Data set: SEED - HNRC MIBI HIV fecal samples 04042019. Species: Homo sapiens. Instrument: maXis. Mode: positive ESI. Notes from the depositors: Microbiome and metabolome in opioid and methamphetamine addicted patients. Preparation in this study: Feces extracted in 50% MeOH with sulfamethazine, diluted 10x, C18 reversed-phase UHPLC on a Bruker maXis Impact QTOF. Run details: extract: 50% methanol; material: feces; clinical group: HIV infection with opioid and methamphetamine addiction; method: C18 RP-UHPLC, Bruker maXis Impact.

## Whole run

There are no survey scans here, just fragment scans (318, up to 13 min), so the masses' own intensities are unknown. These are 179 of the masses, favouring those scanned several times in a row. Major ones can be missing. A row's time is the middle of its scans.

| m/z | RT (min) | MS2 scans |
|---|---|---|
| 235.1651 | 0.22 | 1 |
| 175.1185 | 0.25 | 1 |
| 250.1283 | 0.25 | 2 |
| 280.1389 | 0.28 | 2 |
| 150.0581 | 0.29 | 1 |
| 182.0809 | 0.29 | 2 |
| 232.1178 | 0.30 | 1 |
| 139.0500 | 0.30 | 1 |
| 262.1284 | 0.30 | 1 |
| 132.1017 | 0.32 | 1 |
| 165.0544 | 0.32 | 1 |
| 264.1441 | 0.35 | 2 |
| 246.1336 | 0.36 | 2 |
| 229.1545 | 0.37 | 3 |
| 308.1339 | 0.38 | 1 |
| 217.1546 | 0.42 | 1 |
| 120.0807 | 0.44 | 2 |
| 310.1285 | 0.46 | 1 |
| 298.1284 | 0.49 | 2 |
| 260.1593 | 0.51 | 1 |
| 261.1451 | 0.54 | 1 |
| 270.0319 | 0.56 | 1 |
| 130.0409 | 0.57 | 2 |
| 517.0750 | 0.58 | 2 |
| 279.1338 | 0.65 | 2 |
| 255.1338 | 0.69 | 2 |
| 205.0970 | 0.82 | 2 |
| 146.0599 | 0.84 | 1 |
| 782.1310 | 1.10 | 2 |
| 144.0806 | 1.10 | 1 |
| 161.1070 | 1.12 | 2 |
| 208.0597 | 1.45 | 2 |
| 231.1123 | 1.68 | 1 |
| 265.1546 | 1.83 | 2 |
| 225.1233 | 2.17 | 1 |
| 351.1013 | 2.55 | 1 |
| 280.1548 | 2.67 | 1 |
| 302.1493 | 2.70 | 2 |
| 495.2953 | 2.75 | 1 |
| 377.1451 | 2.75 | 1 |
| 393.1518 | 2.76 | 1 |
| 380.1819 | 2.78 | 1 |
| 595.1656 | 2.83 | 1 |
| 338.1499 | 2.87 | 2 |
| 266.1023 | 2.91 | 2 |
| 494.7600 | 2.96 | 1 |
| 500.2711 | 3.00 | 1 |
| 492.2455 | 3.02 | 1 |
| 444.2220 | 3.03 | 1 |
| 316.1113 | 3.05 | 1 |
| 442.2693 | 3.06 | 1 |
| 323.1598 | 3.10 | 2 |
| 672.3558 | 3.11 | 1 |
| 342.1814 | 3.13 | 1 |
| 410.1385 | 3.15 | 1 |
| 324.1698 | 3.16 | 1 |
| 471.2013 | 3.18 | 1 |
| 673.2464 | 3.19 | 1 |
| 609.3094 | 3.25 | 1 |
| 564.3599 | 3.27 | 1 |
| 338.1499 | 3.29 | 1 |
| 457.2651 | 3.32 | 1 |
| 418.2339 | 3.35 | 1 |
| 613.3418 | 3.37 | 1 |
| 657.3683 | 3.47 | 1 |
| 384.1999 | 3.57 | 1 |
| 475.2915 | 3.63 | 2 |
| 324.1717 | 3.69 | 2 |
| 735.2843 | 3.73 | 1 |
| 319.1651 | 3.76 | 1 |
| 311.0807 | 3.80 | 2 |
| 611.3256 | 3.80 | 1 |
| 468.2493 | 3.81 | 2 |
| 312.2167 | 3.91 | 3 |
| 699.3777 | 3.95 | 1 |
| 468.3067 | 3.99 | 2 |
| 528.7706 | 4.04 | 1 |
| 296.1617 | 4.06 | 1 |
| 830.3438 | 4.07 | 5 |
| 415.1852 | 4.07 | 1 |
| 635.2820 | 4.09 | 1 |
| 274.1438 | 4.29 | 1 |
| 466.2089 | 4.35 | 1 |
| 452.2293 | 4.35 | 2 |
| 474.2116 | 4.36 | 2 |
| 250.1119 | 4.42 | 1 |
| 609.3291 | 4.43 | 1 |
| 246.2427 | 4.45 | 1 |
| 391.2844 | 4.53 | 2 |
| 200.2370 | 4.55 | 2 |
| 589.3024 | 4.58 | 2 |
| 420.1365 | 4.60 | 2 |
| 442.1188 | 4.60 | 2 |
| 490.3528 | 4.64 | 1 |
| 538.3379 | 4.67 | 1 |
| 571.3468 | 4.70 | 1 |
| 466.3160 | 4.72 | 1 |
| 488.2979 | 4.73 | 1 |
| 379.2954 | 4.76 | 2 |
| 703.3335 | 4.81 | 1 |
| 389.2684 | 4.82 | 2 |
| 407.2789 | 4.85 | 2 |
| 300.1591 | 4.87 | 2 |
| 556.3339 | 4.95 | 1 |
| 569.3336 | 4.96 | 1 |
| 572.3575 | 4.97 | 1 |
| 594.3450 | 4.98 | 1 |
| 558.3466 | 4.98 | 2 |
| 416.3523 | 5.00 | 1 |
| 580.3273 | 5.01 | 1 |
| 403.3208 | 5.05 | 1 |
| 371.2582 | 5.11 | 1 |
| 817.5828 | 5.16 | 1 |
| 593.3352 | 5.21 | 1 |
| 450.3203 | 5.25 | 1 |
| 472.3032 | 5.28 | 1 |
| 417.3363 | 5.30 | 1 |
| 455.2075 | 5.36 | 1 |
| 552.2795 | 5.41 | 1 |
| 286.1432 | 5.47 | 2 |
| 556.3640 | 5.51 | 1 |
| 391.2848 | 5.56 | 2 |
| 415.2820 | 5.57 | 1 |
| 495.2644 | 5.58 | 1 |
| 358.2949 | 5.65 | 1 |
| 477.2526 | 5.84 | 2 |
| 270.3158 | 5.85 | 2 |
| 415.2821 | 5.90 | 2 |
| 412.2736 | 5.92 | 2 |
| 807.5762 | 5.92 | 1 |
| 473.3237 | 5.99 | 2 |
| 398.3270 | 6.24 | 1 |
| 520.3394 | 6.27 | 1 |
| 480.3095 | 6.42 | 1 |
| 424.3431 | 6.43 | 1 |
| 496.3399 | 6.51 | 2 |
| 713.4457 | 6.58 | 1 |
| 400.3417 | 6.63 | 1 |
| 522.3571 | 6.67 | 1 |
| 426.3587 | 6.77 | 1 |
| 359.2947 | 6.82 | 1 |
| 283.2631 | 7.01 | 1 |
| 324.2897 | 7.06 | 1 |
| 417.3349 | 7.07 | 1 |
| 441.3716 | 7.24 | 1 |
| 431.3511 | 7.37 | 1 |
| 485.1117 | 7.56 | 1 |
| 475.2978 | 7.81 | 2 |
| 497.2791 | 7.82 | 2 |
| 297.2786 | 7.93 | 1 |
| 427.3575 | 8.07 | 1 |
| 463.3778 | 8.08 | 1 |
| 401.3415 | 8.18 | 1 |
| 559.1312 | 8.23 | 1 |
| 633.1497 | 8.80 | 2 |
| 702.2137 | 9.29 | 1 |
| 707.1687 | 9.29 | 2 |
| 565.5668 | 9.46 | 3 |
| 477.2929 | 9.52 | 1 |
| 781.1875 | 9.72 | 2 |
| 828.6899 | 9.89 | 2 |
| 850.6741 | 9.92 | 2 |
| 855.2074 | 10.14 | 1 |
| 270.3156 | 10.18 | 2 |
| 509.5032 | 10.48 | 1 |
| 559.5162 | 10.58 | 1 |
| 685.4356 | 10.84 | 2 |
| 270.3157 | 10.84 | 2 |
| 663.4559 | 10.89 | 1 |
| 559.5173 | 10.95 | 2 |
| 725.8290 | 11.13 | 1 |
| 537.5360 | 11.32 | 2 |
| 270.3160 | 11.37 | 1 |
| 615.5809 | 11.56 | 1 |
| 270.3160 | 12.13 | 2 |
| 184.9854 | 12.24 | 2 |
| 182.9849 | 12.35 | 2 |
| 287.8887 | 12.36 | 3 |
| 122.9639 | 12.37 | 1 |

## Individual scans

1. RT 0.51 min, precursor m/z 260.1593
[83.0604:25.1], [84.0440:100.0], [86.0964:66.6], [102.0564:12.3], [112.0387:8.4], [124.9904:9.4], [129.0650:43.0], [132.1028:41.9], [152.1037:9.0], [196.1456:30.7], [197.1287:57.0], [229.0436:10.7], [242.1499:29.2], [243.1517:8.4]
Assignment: [M+H]+ of C11H21N3O4; a weak lead is Gln-Leu, CC(C)CC(NC(=O)C(N)CCC(N)=O)C(=O)O or something close to it.
Peak formulas, by exact mass:
  242.1499: C11H20N3O3+ (loss of H2O)
  197.1287: C10H17N2O2+ (loss of CH5NO2)
  152.1037: C4H14N3O3+ (loss of C7H8O)
  129.0650: C5H9N2O2+ (loss of C6H13NO2)
  112.0387: C5H6NO2+ (loss of C6H16N2O2)
  86.0964: C5H12N+ (loss of C6H10N2O4)
  84.0440: C4H6NO+ (loss of C7H16N2O3)
  83.0604: C4H7N2+ (loss of C7H15NO4)

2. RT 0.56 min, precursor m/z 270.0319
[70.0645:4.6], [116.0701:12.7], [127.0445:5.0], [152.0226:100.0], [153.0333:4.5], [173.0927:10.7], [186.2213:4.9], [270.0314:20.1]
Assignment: Tentatively Emtricitabine, Nc1nc(=O)n(C2CSC(CO)O2)cc1F (C8H10FN3O3S, [M+Na]+).
Chance of each structure for C8H10FN3O3S [M+Na]+:
  Emtricitabine, Nc1nc(=O)n(C2CSC(CO)O2)cc1F (65%)
  Nc1nc(=O)n(C2(CO)OCCS2)cc1F (6%)
  none of these (29%)
Peak formulas, by exact mass:
  270.0314: C8H10FN3NaO3S+ (precursor)
  116.0701: C5H10NO2+ (loss of C3FN2NaOS)
  70.0645: C4H8N+ (loss of C4H2FN2NaO3S)

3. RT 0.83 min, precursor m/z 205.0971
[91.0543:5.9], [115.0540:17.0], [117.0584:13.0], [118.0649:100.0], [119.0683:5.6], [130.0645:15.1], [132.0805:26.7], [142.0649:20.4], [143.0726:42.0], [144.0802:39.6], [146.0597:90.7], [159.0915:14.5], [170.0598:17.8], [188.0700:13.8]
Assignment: [M+H]+, C11H12N2O2, C(N)(Cc1c[nH]c2ccccc12)C(=O)O, Tryptophan [level 2].
Peak formulas, by exact mass:
  188.0700: C11H10NO2+ (loss of NH3)
  170.0598: C11H8NO+ (loss of H2O + NH3)
  159.0915: C10H11N2+ tryptophan immonium
  146.0597: C9H8NO+ (loss of C2H5NO)
  144.0802: C10H10N+ (loss of CH3NO2)
  143.0726: C10H9N+•
  142.0649: C10H8N+ (loss of CH5NO2)
  132.0805: C9H10N+ (piece *Cc1c[nH]c2ccccc12)
  130.0645: C9H8N+ indolylmethyl (quinolinium)
  118.0649: C8H8N+ (piece *c1c[nH]c2ccccc12)
  115.0540: C9H7+ (loss of C2H6N2O2)
  91.0543: C7H7+ (loss of C4H6N2O2)

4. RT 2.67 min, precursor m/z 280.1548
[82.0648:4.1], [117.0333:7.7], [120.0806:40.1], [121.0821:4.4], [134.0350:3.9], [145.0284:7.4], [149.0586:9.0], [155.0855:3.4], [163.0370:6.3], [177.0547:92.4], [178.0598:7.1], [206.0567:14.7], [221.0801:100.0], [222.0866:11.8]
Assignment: [M]+ of C15H22NO4, probably Feruloylcholine, COc1cc(C=CC(=O)OCC[N+](C)(C)C)ccc1O.
Chance of each structure for C15H22NO4 [M]+:
  Feruloylcholine, COc1cc(C=CC(=O)OCC[N+](C)(C)C)ccc1O (75%)
  COc1ccc(C=CC(=O)OCC[N+](C)(C)C)cc1O (5%)
  none of these (20%)
Peak formulas, by exact mass:
  221.0801: C12H13O4+ (piece *CCOC(=O)C=Cc1ccc(O)c(OC)c1)
  206.0567: C11H10O4+•
  177.0547: C10H9O3+ feruloyl acylium
  149.0586: C9H9O2+ (piece *C=Cc1ccc(O)c(OC)c1)
  145.0284: C9H5O2+
  120.0806: C8H10N+ (loss of C7H12O4)
  117.0333: C8H5O+ (loss of C7H17NO3)
  82.0648: C5H8N+ (loss of C10H14O4)

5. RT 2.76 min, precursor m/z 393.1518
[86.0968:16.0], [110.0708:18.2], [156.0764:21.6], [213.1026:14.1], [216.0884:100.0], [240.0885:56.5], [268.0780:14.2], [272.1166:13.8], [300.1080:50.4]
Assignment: Tentatively COC(=O)NC(C(=O)OC)C(O)Cc1c(C)nc2n(C)c3nc[nH]c3c(=O)n12 (C16H20N6O6, [M+H]+).
Chance of each structure for C16H20N6O6 [M+H]+:
  COC(=O)NC(C(=O)OC)C(O)Cc1c(C)nc2n(C)c3nc[nH]c3c(=O)n12 (62%)
  COC(=O)NC(CC(O)c1c(C)nc2n(C)c3nc[nH]c3c(=O)n12)C(=O)OC (in silico) (3%)
  none of these (35%)
Peak formulas, by exact mass:
  300.1080: C14H14N5O3+ (loss of C2H7NO3)
  240.0885: C12H10N5O+ (loss of C4H11NO5)
  216.0884: C10H10N5O+ (loss of C6H11NO5)
  213.1026: C13H13N2O+ (loss of C3H8N4O5)
  156.0764: C6H10N3O2+
  110.0708: C5H8N3+
  86.0968: C5H12N+

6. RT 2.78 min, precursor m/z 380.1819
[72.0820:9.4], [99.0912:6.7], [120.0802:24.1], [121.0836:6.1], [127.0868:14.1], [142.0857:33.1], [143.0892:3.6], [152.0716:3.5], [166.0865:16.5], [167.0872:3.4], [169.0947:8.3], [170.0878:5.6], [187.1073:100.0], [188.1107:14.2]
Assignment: [M+H]+ of C18H25N3O6; a weak lead is Asp-Val-Phe, CC(C)C(NC(=O)C(N)CC(=O)O)C(=O)NC(Cc1ccccc1)C(=O)O or something close to it. Likely class: Polypeptides.
Peak formulas, by exact mass:
  187.1073: C8H15N2O3+ (loss of C10H11NO3)
  166.0865: C9H12NO2+
  142.0857: C7H12NO2+
  127.0868: C6H11N2O+
  120.0802: C8H10N+
  99.0912: C5H11N2+

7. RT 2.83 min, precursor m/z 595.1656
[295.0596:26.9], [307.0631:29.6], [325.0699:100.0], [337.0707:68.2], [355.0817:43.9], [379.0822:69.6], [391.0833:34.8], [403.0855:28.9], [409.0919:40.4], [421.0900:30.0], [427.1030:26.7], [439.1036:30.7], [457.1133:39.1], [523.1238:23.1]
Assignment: Level 2: Vicenin 2 | C27H30O15 | [M+H]+ | O=c1cc(-c2ccc(O)cc2)oc2c(C3OC(CO)C(O)C(O)C3O)c(O)c(C3OC(CO)C(O)C(O)C3O)c(O)c12 The isomer 5,7-dihydroxy-3-(4-hydroxyphenyl)-6,8-bis[3,4,5-trihydroxy-6-(hydroxymethyl)oxan-2-yl]chromen-4-one (O=c1c(-c2ccc(O)cc2)coc2c(C3OC(CO)C(O)C(O)C3O)c(O)c(C3OC(CO)C(O)C(O)C3O)c(O)c12) fits about as well.
Peak formulas, by exact mass:
  523.1238: C27H23O11+
  457.1133: C23H21O10+ (loss of C4H10O5)
  427.1030: C22H19O9+ (loss of C5H12O6)
  403.0855: C16H19O12+ (loss of C11H12O3)
  355.0817: C19H15O7+
  337.0707: C19H13O6+
  325.0699: C18H13O6+
  295.0596: C17H11O5+

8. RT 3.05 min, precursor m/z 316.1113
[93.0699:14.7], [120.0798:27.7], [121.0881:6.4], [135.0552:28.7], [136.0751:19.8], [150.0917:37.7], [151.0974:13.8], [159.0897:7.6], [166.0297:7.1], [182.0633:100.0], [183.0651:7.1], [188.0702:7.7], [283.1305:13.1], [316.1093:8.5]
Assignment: [M+H]+ of C16H17N3O2S, probably 5-O-Desmethyl Omeprazole Sulfide, COc1c(C)cnc(CSc2nc3ccc(O)cc3[nH]2)c1C.
Chance of each structure for C16H17N3O2S [M+H]+:
  5-O-Desmethyl Omeprazole Sulfide, COc1c(C)cnc(CSc2nc3ccc(O)cc3[nH]2)c1C (75%)
  none of these (25%)
Peak formulas, by exact mass:
  316.1093: C16H18N3O2S+ (precursor)
  283.1305: C16H17N3O2+•
  188.0702: C11H10NO2+ (loss of C5H8N2S)
  182.0633: C9H12NOS+ (piece *SCc1ncc(C)c(OC)c1C)
  150.0917: C9H12NO+ (piece *Cc1ncc(C)c(OC)c1C)
  136.0751: C8H10NO+ (piece *c1ncc(C)c(OC)c1C)
  135.0552: C7H7N2O+ (piece *c1nc2ccc(O)cc2[nH]1)
  120.0798: C8H10N+ (loss of C8H8N2O2S)
  93.0699: C7H9+

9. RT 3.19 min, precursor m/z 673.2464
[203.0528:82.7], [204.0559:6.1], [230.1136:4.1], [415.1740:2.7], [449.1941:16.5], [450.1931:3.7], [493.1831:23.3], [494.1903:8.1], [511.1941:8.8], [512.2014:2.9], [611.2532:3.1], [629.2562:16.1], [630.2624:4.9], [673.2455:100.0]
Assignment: [M+Na]+ of C32H42O14; a weak lead is CC1(C)OC2CC(=O)OCC23C1CC(=O)C1(C)C3CCC(C)(C(OC2OC(CO)C(O)C(O)C2O)c2ccoc2)C12OC2C(=O)O or something close to it. Likely class: Prenol lipids.
Peak formulas, by exact mass:
  673.2455: C32H42NaO14+ (precursor)
  629.2562: C31H42NaO12+ (loss of CO2)
  511.1941: C26H32NaO9+ (loss of C6H10O5)
  493.1831: C26H30NaO8+ (loss of C6H12O6)
  203.0528: C6H12NaO6+

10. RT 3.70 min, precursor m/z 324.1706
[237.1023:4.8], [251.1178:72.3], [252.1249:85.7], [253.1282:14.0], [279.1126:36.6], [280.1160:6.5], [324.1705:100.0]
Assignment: [M+H]+ of C19H21N3O2; a weak lead is COc1ccc(-c2nc3ccc(C)cn3c2CC(=O)N(C)C)cc1 or something close to it. Likely class: Azoles.
Chance of each structure for C19H21N3O2 [M+H]+:
  COc1ccc(-c2nc3ccc(C)cn3c2CC(=O)N(C)C)cc1 (13%)
  Cc1ccc(-c2[nH]c3cc(=O)c(C)cn3c2CC(=O)N(C)C)cc1 (6%)
  Cc1ccc(-c2nc3c(O)cc(C)cn3c2CC(=O)N(C)C)cc1 (5%)
  none of these (76%)
Peak formulas, by exact mass:
  324.1705: C19H22N3O2+ (precursor)
  279.1126: C17H15N2O2+ (loss of C2H7N)
  252.1249: C16H16N2O+•
  251.1178: C16H15N2O+ (loss of C3H7NO)
  237.1023: C15H13N2O+ (loss of C4H9NO)

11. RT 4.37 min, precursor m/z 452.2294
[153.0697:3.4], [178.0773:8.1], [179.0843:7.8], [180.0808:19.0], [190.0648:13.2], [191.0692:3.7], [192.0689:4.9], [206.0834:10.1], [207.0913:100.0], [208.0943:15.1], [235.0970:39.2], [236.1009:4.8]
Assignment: [M+H]+ of Valeryl-4-hydroxyvalsartan (C24H29N5O4); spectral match. CC(O)CCC(=O)N(Cc1ccc(-c2ccccc2-c2nn[nH]n2)cc1)C(C(=O)O)C(C)C.
Peak formulas, by exact mass:
  207.0913: C14H11N2+
  206.0834: C14H10N2+•
  190.0648: C14H8N+
  180.0808: C13H10N+
  179.0843: C14H11+
  153.0697: C12H9+

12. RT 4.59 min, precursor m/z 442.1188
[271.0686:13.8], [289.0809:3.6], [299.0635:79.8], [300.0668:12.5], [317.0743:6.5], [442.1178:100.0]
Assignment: [M+Na]+ of C20H19F2N3O5, probably Dolutegravir, CC1CCOC2Cn3cc(C(=O)NCc4ccc(F)cc4F)c(=O)c(O)c3C(=O)N12.
Chance of each structure for C20H19F2N3O5 [M+Na]+:
  Dolutegravir, CC1CCOC2Cn3cc(C(=O)NCc4ccc(F)cc4F)c(=O)c(O)c3C(=O)N12 (87%)
  none of these (13%)

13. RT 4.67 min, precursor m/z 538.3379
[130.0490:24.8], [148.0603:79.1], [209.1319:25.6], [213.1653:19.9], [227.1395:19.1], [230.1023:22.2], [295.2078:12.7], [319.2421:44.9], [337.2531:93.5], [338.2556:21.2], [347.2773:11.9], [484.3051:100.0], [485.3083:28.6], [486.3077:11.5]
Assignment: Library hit: Glu-CA; C29H47NO8; [M+H]+; CC(CCC(=O)NC(CCC(=O)O)C(=O)O)C1CCC2C3C(O)CC4CC(O)CCC4(C)C3CC(O)C12C.
Peak formulas, by exact mass:
  484.3051: C29H42NO5+ (loss of 3 H2O)
  230.1023: C10H16NO5+ (piece *C(C)CCC(=O)NC(CCC(=O)O)C(=O)O)
  209.1319: C16H17+
  148.0603: C5H10NO4+ (piece *NC(CCC(=O)O)C(=O)O)
  130.0490: C5H8NO3+

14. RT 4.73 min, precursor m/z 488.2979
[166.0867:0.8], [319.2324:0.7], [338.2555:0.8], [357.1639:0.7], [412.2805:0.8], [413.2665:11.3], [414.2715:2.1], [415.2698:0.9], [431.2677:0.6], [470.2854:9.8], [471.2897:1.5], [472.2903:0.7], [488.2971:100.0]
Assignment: Tentatively glycocholic acid, CC(CCC(=O)NCC(=O)O)C1CCC2C3C(O)CC4CC(O)CCC4(C)C3CC(O)C12C (C26H43NO6, [M+Na]+).
Chance of each structure for C26H43NO6 [M+Na]+:
  glycocholic acid, CC(CCC(=O)NCC(=O)O)C1CCC2C3C(O)CC4CC(O)CCC4(C)C3CC(O)C12C (56%)
  CC(CCC(=O)NCC(=O)O)C1CCC2C3CC(O)C4CC(O)CCC4(C)C3CC(O)C12C (4%)
  none of these (40%)
Peak formulas, by exact mass:
  488.2971: C26H43NNaO6+ (precursor)
  470.2854: C26H41NNaO5+ (loss of H2O)
  413.2665: C24H38NaO4+ (loss of C2H5NO2)
  412.2805: C24H39NNaO3+ (loss of C2H4O3)
  166.0867: C9H12NO2+

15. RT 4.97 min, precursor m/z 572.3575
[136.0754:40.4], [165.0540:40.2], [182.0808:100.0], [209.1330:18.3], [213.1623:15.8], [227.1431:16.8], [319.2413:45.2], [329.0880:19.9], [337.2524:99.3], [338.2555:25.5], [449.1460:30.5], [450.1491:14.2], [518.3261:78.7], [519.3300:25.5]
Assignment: Putatively Tyr-CA (C33H49NO7, [M+H]+): CC(CCC(=O)NC(Cc1ccc(O)cc1)C(=O)O)C1CCC2C3C(O)CC4CC(O)CCC4(C)C3CC(O)C12C.
Peak formulas, by exact mass:
  518.3261: C33H44NO4+ (loss of 3 H2O)
  337.2524: C24H33O+
  319.2413: C24H31+
  227.1431: C16H19O+
  209.1330: C16H17+
  182.0808: C9H12NO3+ (piece *NC(Cc1ccc(O)cc1)C(=O)O)
  165.0540: C9H9O3+ (piece *C(Cc1ccc(O)cc1)C(=O)O)
  136.0754: C8H10NO+ tyrosine immonium

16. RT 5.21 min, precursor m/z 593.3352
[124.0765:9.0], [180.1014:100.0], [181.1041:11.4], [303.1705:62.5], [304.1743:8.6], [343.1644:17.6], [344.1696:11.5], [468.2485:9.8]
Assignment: Tentatively Urobilinogen, CCC1=C(C)C(Cc2[nH]c(Cc3[nH]c(CC4NC(=O)C(C)=C4CC)c(C)c3CCC(=O)O)c(CCC(=O)O)c2C)NC1=O (C33H44N4O6, [M+H]+).
Chance of each structure for C33H44N4O6 [M+H]+:
  Urobilinogen, CCC1=C(C)C(Cc2[nH]c(Cc3[nH]c(CC4NC(=O)C(C)=C4CC)c(C)c3CCC(=O)O)c(CCC(=O)O)c2C)NC1=O (65%)
  CCC1=C(C)C(Cc2[nH]c(Cc3[nH]c(CC4NC(=O)C(CC)=C4C)c(C)c3CCC(=O)O)c(CCC(=O)O)c2C)NC1=O (6%)
  none of these (29%)
Peak formulas, by exact mass:
  468.2485: C26H34N3O5+ (loss of C7H11NO)
  344.1696: C14H24N4O6+•
  343.1644: C19H23N2O4+
  303.1705: C17H23N2O3+
  180.1014: C10H14NO2+
  124.0765: C7H10NO+

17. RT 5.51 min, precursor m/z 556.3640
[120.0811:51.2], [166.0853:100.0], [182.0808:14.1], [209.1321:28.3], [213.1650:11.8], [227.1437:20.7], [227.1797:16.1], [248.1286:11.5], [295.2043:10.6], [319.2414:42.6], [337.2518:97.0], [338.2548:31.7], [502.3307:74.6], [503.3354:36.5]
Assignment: [M+H]+, C33H49NO6, CC(CCC(=O)NC(Cc1ccccc1)C(=O)O)C1CCC2C3C(O)CC4CC(O)CCC4(C)C3CC(O)C12C, Phe-CA [level 2].
Peak formulas, by exact mass:
  502.3307: C33H44NO3+ (loss of 3 H2O)
  337.2518: C24H33O+
  319.2414: C24H31+
  295.2043: C21H27O+
  248.1286: C14H18NO3+ (piece *C(C)CCC(=O)NC(Cc1ccccc1)C(=O)O)
  227.1797: C17H23+
  227.1437: C16H19O+
  209.1321: C16H17+
  166.0853: C9H12NO2+ (piece *NC(Cc1ccccc1)C(=O)O)
  120.0811: C8H10N+ phenylalanine immonium

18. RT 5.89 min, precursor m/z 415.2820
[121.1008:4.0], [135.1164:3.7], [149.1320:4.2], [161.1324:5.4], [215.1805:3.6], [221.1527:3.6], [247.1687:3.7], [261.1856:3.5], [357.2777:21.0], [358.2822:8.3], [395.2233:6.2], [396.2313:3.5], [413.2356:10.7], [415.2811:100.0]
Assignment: [M+Na]+ of C24H40O4: ChenoDeoxyCholic acid, CC(CCC(=O)O)C1CCC2C3C(O)CC4CC(O)CCC4(C)C3CCC12C, or an isomer much like it.
Peak formulas, by exact mass:
  415.2811: C24H40NaO4+ (precursor)
  261.1856: C17H25O2+ (loss of C7H15NaO2)
  247.1687: C16H23O2+ (loss of C8H17NaO2)
  221.1527: C14H21O2+ (loss of C10H19NaO2)
  161.1324: C12H17+
  149.1320: C11H17+
  135.1164: C10H15+
  121.1008: C9H13+

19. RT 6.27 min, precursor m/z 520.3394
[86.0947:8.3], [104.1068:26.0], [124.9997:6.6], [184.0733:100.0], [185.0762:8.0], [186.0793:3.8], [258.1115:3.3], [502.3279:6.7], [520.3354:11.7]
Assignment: Level 3: LPC 18:2 | C26H50NO7P | [M+H]+.
Peak formulas, by exact mass:
  520.3354: C26H51NO7P+ (precursor)
  502.3279: C26H49NO6P+ (loss of H2O)
  184.0733: C5H15NO4P+
  124.9997: C2H6O4P+
  104.1068: C5H14NO+

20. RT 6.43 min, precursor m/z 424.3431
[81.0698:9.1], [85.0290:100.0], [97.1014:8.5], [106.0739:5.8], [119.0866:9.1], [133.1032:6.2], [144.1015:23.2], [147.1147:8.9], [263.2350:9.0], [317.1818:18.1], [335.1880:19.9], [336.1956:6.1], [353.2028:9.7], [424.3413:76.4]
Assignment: Likely the lipid CAR 18:2 (C25H46NO4, [M]+). This scan alone may not settle the call.
Peak formulas, by exact mass:
  424.3413: C25H46NO4+ (precursor)
  144.1015: C7H14NO2+
  97.1014: C7H13+
  85.0290: C4H5O2+
  81.0698: C6H9+

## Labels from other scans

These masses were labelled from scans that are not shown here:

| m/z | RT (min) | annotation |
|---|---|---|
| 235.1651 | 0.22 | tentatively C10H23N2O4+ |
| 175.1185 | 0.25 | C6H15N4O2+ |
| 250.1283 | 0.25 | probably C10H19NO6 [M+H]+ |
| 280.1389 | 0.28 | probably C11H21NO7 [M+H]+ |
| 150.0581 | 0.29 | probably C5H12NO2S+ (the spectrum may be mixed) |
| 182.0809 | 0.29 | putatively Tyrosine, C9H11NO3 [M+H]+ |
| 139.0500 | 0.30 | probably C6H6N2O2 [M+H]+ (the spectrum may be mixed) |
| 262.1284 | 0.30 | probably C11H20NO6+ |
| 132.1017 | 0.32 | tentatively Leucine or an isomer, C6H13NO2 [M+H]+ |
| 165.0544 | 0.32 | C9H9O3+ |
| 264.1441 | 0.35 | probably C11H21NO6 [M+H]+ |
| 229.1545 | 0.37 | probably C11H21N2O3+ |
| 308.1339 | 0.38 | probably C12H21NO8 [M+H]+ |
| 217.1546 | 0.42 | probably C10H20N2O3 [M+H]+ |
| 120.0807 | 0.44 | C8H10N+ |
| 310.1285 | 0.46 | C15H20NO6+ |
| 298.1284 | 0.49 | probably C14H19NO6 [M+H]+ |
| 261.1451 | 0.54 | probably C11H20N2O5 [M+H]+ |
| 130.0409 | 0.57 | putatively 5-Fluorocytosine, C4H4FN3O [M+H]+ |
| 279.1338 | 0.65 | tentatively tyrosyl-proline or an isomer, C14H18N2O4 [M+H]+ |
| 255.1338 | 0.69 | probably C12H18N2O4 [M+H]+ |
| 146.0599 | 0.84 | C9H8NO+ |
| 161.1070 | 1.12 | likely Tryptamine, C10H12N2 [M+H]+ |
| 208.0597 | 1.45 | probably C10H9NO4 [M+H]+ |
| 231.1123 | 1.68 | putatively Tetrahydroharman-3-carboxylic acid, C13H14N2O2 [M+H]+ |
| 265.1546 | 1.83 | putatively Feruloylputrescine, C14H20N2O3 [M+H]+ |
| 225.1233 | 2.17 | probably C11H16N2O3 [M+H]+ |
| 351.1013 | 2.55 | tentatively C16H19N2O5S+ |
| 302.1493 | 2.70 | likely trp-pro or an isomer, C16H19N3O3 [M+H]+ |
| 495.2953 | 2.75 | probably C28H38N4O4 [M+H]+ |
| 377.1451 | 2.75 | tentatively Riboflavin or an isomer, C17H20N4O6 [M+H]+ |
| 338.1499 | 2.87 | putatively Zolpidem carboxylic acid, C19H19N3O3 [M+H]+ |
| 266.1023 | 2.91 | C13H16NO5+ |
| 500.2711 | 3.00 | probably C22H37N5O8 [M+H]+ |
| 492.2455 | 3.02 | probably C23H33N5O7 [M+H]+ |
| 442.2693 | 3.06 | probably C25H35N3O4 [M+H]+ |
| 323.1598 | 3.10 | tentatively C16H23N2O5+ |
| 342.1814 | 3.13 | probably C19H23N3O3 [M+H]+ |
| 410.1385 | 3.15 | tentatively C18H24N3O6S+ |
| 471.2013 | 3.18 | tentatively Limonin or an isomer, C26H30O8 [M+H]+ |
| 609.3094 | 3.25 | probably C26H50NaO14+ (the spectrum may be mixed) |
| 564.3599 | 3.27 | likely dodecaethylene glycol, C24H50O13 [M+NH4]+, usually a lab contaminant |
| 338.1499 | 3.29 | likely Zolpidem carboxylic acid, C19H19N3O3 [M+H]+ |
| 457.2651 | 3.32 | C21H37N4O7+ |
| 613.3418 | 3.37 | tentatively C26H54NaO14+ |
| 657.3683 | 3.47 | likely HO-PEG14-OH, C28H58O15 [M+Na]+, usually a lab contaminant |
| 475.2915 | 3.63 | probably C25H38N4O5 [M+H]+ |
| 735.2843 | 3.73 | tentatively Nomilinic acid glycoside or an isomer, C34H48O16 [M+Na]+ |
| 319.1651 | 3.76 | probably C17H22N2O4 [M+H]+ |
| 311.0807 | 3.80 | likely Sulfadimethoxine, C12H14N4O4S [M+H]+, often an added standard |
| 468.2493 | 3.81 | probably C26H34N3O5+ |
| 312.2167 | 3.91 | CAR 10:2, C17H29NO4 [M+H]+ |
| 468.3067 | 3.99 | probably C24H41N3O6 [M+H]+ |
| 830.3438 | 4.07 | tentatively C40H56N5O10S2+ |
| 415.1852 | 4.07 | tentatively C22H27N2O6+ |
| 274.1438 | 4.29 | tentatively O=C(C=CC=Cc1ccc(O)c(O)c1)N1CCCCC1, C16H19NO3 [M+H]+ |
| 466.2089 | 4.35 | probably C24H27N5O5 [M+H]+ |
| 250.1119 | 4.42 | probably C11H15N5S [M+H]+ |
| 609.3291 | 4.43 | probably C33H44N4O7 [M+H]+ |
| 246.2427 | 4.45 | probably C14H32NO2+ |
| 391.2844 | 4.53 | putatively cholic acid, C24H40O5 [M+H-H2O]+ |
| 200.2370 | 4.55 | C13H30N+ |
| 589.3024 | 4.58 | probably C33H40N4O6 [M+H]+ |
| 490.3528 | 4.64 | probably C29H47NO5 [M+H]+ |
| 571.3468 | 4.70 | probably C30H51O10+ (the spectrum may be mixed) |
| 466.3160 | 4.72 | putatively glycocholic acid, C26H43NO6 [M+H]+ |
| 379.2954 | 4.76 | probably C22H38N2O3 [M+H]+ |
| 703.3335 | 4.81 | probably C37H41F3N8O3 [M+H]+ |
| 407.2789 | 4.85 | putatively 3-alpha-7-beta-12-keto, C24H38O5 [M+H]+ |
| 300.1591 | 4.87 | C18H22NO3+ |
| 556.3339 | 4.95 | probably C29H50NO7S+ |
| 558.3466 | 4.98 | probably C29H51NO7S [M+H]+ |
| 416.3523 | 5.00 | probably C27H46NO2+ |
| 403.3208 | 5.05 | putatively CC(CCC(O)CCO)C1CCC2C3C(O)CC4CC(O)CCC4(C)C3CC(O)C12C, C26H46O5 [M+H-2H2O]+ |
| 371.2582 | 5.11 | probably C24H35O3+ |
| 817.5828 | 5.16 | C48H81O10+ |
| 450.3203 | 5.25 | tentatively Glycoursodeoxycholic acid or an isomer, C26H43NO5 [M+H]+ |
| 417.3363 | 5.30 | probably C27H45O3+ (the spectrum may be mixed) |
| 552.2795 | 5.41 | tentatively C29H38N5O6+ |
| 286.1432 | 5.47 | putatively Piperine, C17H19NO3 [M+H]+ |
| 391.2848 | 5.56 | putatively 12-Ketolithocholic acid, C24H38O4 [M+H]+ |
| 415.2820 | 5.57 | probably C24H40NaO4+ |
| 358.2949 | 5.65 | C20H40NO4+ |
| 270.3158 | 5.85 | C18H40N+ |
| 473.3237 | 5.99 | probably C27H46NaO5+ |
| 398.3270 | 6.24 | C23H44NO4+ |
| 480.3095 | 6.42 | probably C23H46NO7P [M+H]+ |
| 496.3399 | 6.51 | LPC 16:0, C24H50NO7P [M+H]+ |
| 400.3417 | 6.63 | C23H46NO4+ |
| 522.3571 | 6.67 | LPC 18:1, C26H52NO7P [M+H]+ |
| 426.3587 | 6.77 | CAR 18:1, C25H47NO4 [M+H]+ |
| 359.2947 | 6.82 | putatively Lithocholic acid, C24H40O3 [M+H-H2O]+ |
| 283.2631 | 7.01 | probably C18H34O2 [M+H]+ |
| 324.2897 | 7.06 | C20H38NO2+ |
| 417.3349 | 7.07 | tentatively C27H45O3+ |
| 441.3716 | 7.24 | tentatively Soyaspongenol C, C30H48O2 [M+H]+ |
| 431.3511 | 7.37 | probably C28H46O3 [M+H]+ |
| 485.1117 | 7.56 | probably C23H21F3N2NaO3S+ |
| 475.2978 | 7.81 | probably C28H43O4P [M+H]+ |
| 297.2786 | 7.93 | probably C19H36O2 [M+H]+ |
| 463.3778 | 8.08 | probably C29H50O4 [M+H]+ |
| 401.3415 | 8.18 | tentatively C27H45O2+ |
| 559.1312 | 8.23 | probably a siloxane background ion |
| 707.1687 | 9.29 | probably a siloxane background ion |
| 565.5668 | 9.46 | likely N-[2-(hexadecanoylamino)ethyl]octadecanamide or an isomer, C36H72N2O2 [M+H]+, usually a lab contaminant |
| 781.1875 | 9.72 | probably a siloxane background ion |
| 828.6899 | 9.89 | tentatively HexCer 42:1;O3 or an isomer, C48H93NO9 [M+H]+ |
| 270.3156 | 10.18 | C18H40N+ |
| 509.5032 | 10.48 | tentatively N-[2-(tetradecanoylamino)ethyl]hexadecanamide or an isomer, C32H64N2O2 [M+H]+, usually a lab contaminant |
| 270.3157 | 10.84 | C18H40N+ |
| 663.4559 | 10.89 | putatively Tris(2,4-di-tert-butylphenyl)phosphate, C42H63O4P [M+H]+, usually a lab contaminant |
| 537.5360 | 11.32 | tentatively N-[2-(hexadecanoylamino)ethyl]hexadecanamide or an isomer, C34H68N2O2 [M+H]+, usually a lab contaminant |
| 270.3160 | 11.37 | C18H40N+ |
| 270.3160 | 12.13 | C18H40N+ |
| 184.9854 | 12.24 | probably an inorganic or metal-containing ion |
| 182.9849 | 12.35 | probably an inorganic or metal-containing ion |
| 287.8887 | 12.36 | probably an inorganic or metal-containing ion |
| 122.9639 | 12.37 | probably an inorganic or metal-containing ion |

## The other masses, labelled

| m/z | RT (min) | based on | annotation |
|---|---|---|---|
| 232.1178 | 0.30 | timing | probably [M+H-H2O]+ of the molecule that gives 250.1283 (C10H19NO6) |
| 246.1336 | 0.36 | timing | probably [M+H-H2O]+ of the molecule that gives 264.1441 (C11H21NO6) |
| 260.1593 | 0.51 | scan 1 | tentatively Gln-Leu or an isomer, C11H21N3O4 [M+H]+ |
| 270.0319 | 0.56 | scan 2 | tentatively Emtricitabine, C8H10FN3O3S [M+Na]+ |
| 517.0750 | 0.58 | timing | probably [2M+Na]+ of the molecule that gives 270.0319 (tentatively Emtricitabine) |
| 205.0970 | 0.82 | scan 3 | putatively Tryptophan, C11H12N2O2 [M+H]+ |
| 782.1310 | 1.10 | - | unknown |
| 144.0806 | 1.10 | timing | probably [M+H-NH3]+ of the molecule that gives 161.1070 (likely Tryptamine) |
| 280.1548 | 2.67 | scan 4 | likely Feruloylcholine, C15H22NO4 [M]+ |
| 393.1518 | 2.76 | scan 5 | tentatively COC(=O)NC(C(=O)OC)C(O)Cc1c(C)nc2n(C)c3nc[nH]c3c(=O)n12, C16H20N6O6 [M+H]+ |
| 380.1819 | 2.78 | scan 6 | tentatively Asp-Val-Phe or an isomer, C18H25N3O6 [M+H]+ |
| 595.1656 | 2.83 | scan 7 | putatively Vicenin 2 or an isomer, C27H30O15 [M+H]+ |
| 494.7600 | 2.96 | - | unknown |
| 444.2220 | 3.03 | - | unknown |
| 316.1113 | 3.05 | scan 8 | likely 5-O-Desmethyl Omeprazole Sulfide, C16H17N3O2S [M+H]+ |
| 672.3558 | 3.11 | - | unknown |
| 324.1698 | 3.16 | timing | probably [M+H-H2O]+ of the molecule that gives 342.1814 (C19H23N3O3) |
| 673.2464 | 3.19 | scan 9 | tentatively CC1(C)OC2CC(=O)OCC23C1CC(=O)C1(C)C3CCC(C)(C(OC2OC(CO)C(O)C(O)C2O)c2ccoc2)C12OC2C(=O)O or an isomer, C32H42O14 [M+Na]+ |
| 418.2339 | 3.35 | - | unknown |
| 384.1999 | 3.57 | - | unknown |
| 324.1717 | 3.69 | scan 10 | tentatively COc1ccc(-c2nc3ccc(C)cn3c2CC(=O)N(C)C)cc1 or an isomer, C19H21N3O2 [M+H]+ |
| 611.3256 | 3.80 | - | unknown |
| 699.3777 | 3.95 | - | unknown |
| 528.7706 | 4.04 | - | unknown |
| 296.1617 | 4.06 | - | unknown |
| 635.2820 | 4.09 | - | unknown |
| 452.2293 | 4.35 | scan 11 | putatively Valeryl-4-hydroxyvalsartan, C24H29N5O4 [M+H]+ |
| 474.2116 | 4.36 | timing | probably [M+Na]+ of the molecule that gives 452.2293 (putatively Valeryl-4-hydroxyvalsartan) |
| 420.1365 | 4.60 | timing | probably [M+H]+ of the molecule that gives 442.1188 (likely Dolutegravir) |
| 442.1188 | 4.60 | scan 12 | likely Dolutegravir, C20H19F2N3O5 [M+Na]+ |
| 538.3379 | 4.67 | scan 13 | putatively Glu-CA, C29H47NO8 [M+H]+ |
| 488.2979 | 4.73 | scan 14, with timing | probably [M+Na]+ of the molecule that gives 466.3160 (putatively glycocholic acid) |
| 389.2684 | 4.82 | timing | probably [M+H-H2O]+ of the molecule that gives 407.2789 (putatively 3-alpha-7-beta-12-keto) |
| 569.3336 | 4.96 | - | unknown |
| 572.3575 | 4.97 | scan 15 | putatively Tyr-CA, C33H49NO7 [M+H]+ |
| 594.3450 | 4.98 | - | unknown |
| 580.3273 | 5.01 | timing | probably [M+Na]+ of the molecule that gives 558.3466 (C29H51NO7S) |
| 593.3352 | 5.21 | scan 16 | tentatively Urobilinogen, C33H44N4O6 [M+H]+ |
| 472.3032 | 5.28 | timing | probably [M+Na]+ of the molecule that gives 450.3203 (tentatively Glycoursodeoxycholic acid or an isomer) |
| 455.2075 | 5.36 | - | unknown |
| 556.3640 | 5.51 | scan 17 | putatively Phe-CA, C33H49NO6 [M+H]+ |
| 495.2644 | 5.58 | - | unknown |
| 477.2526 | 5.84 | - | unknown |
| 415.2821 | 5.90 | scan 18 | ChenoDeoxyCholic acid or an isomer, C24H40O4 [M+Na]+ |
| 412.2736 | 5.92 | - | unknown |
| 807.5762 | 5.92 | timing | probably [2M+Na]+ of the molecule that gives 415.2821 (ChenoDeoxyCholic acid or an isomer) |
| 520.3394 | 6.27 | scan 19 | LPC 18:2, C26H50NO7P [M+H]+ |
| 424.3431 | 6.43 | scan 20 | likely CAR 18:2, C25H46NO4 [M]+ |
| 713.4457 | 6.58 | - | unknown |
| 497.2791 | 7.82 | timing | probably [M+Na]+ of the molecule that gives 475.2978 (C28H43O4P) |
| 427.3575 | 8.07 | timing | probably [M+H-2H2O]+ of the molecule that gives 463.3778 (C29H50O4) |
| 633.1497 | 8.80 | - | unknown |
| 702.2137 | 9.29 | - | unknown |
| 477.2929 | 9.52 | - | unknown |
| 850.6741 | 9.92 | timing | probably [M+Na]+ of the molecule that gives 828.6899 (tentatively HexCer 42:1;O3 or an isomer) |
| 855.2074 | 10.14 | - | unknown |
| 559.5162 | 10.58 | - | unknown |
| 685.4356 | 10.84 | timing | probably [M+Na]+ of the molecule that gives 663.4559 (putatively Tris(2,4-di-tert-butylphenyl)phosphate), usually a lab contaminant |
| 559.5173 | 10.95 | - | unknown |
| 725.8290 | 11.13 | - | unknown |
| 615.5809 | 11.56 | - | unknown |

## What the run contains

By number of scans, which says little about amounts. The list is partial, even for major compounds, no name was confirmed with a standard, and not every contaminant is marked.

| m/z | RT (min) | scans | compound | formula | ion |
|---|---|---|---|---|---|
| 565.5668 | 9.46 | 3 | likely N-[2-(hexadecanoylamino)ethyl]octadecanamide or an isomer, usually a lab contaminant | C36H72N2O2 | [M+H]+ |
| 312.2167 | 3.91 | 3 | CAR 10:2 | C17H29NO4 | [M+H]+ |
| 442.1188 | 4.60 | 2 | likely Dolutegravir | C20H19F2N3O5 | [M+Na]+ |
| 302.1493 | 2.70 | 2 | likely trp-pro or an isomer | C16H19N3O3 | [M+H]+ |
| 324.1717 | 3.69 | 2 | tentatively COc1ccc(-c2nc3ccc(C)cn3c2CC(=O)N(C)C)cc1 or an isomer | C19H21N3O2 | [M+H]+ |
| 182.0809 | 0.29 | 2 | putatively Tyrosine | C9H11NO3 | [M+H]+ |
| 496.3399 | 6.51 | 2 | LPC 16:0 | C24H50NO7P | [M+H]+ |
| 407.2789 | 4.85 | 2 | putatively 3-alpha-7-beta-12-keto | C24H38O5 | [M+H]+ |
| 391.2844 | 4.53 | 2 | putatively cholic acid | C24H40O5 | [M+H-H2O]+ |
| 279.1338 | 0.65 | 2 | tentatively tyrosyl-proline or an isomer | C14H18N2O4 | [M+H]+ |
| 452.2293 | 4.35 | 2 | putatively Valeryl-4-hydroxyvalsartan | C24H29N5O4 | [M+H]+ |
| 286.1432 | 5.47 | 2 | putatively Piperine | C17H19NO3 | [M+H]+ |
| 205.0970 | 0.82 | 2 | putatively Tryptophan | C11H12N2O2 | [M+H]+ |
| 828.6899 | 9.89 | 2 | tentatively HexCer 42:1;O3 or an isomer | C48H93NO9 | [M+H]+ |
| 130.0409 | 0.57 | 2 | putatively 5-Fluorocytosine | C4H4FN3O | [M+H]+ |
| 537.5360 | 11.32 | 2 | tentatively N-[2-(hexadecanoylamino)ethyl]hexadecanamide or an isomer, usually a lab contaminant | C34H68N2O2 | [M+H]+ |
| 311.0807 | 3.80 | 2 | likely Sulfadimethoxine, often an added standard | C12H14N4O4S | [M+H]+ |
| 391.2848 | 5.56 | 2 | putatively 12-Ketolithocholic acid | C24H38O4 | [M+H]+ |
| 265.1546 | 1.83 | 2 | putatively Feruloylputrescine | C14H20N2O3 | [M+H]+ |
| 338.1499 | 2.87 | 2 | putatively Zolpidem carboxylic acid | C19H19N3O3 | [M+H]+ |
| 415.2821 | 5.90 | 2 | ChenoDeoxyCholic acid or an isomer | C24H40O4 | [M+Na]+ |
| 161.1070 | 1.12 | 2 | likely Tryptamine | C10H12N2 | [M+H]+ |
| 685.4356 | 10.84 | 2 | putatively Tris(2,4-di-tert-butylphenyl)phosphate, usually a lab contaminant | C42H63O4P | probably [M+Na]+ |
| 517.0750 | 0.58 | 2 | tentatively Emtricitabine | C8H10FN3O3S | probably [2M+Na]+ |
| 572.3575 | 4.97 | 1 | putatively Tyr-CA | C33H49NO7 | [M+H]+ |
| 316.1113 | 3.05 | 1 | likely 5-O-Desmethyl Omeprazole Sulfide | C16H17N3O2S | [M+H]+ |
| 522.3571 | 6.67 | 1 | LPC 18:1 | C26H52NO7P | [M+H]+ |
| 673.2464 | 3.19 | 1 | tentatively CC1(C)OC2CC(=O)OCC23C1CC(=O)C1(C)C3CCC(C)(C(OC2OC(CO)C(O)C(O)C2O)c2ccoc2)C12OC2C(=O)O or an isomer | C32H42O14 | [M+Na]+ |
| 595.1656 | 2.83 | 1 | putatively Vicenin 2 or an isomer | C27H30O15 | [M+H]+ |
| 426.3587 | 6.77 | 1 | CAR 18:1 | C25H47NO4 | [M+H]+ |
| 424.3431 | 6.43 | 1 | likely CAR 18:2 | C25H46NO4 | [M]+ |
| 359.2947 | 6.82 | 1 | putatively Lithocholic acid | C24H40O3 | [M+H-H2O]+ |
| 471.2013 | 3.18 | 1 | tentatively Limonin or an isomer | C26H30O8 | [M+H]+ |
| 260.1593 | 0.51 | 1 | tentatively Gln-Leu or an isomer | C11H21N3O4 | [M+H]+ |
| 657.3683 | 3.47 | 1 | likely HO-PEG14-OH, usually a lab contaminant | C28H58O15 | [M+Na]+ |
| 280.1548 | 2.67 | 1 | likely Feruloylcholine | C15H22NO4 | [M]+ |
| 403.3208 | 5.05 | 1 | putatively CC(CCC(O)CCO)C1CCC2C3C(O)CC4CC(O)CCC4(C)C3CC(O)C12C | C26H46O5 | [M+H-2H2O]+ |
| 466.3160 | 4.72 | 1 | putatively glycocholic acid | C26H43NO6 | [M+H]+ |
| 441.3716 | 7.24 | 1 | tentatively Soyaspongenol C | C30H48O2 | [M+H]+ |
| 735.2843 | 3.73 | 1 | tentatively Nomilinic acid glycoside or an isomer | C34H48O16 | [M+Na]+ |
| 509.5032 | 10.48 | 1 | tentatively N-[2-(tetradecanoylamino)ethyl]hexadecanamide or an isomer, usually a lab contaminant | C32H64N2O2 | [M+H]+ |
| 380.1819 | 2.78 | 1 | tentatively Asp-Val-Phe or an isomer | C18H25N3O6 | [M+H]+ |
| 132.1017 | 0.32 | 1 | tentatively Leucine or an isomer | C6H13NO2 | [M+H]+ |
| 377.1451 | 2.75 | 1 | tentatively Riboflavin or an isomer | C17H20N4O6 | [M+H]+ |
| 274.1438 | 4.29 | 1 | tentatively O=C(C=CC=Cc1ccc(O)c(O)c1)N1CCCCC1 | C16H19NO3 | [M+H]+ |
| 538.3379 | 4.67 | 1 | putatively Glu-CA | C29H47NO8 | [M+H]+ |
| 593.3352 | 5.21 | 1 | tentatively Urobilinogen | C33H44N4O6 | [M+H]+ |
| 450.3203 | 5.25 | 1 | tentatively Glycoursodeoxycholic acid or an isomer | C26H43NO5 | [M+H]+ |
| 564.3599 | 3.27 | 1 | likely dodecaethylene glycol, usually a lab contaminant | C24H50O13 | [M+NH4]+ |
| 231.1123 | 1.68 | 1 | putatively Tetrahydroharman-3-carboxylic acid | C13H14N2O2 | [M+H]+ |
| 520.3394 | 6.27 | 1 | LPC 18:2 | C26H50NO7P | [M+H]+ |
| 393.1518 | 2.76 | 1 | tentatively COC(=O)NC(C(=O)OC)C(O)Cc1c(C)nc2n(C)c3nc[nH]c3c(=O)n12 | C16H20N6O6 | [M+H]+ |
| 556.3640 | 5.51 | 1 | putatively Phe-CA | C33H49NO6 | [M+H]+ |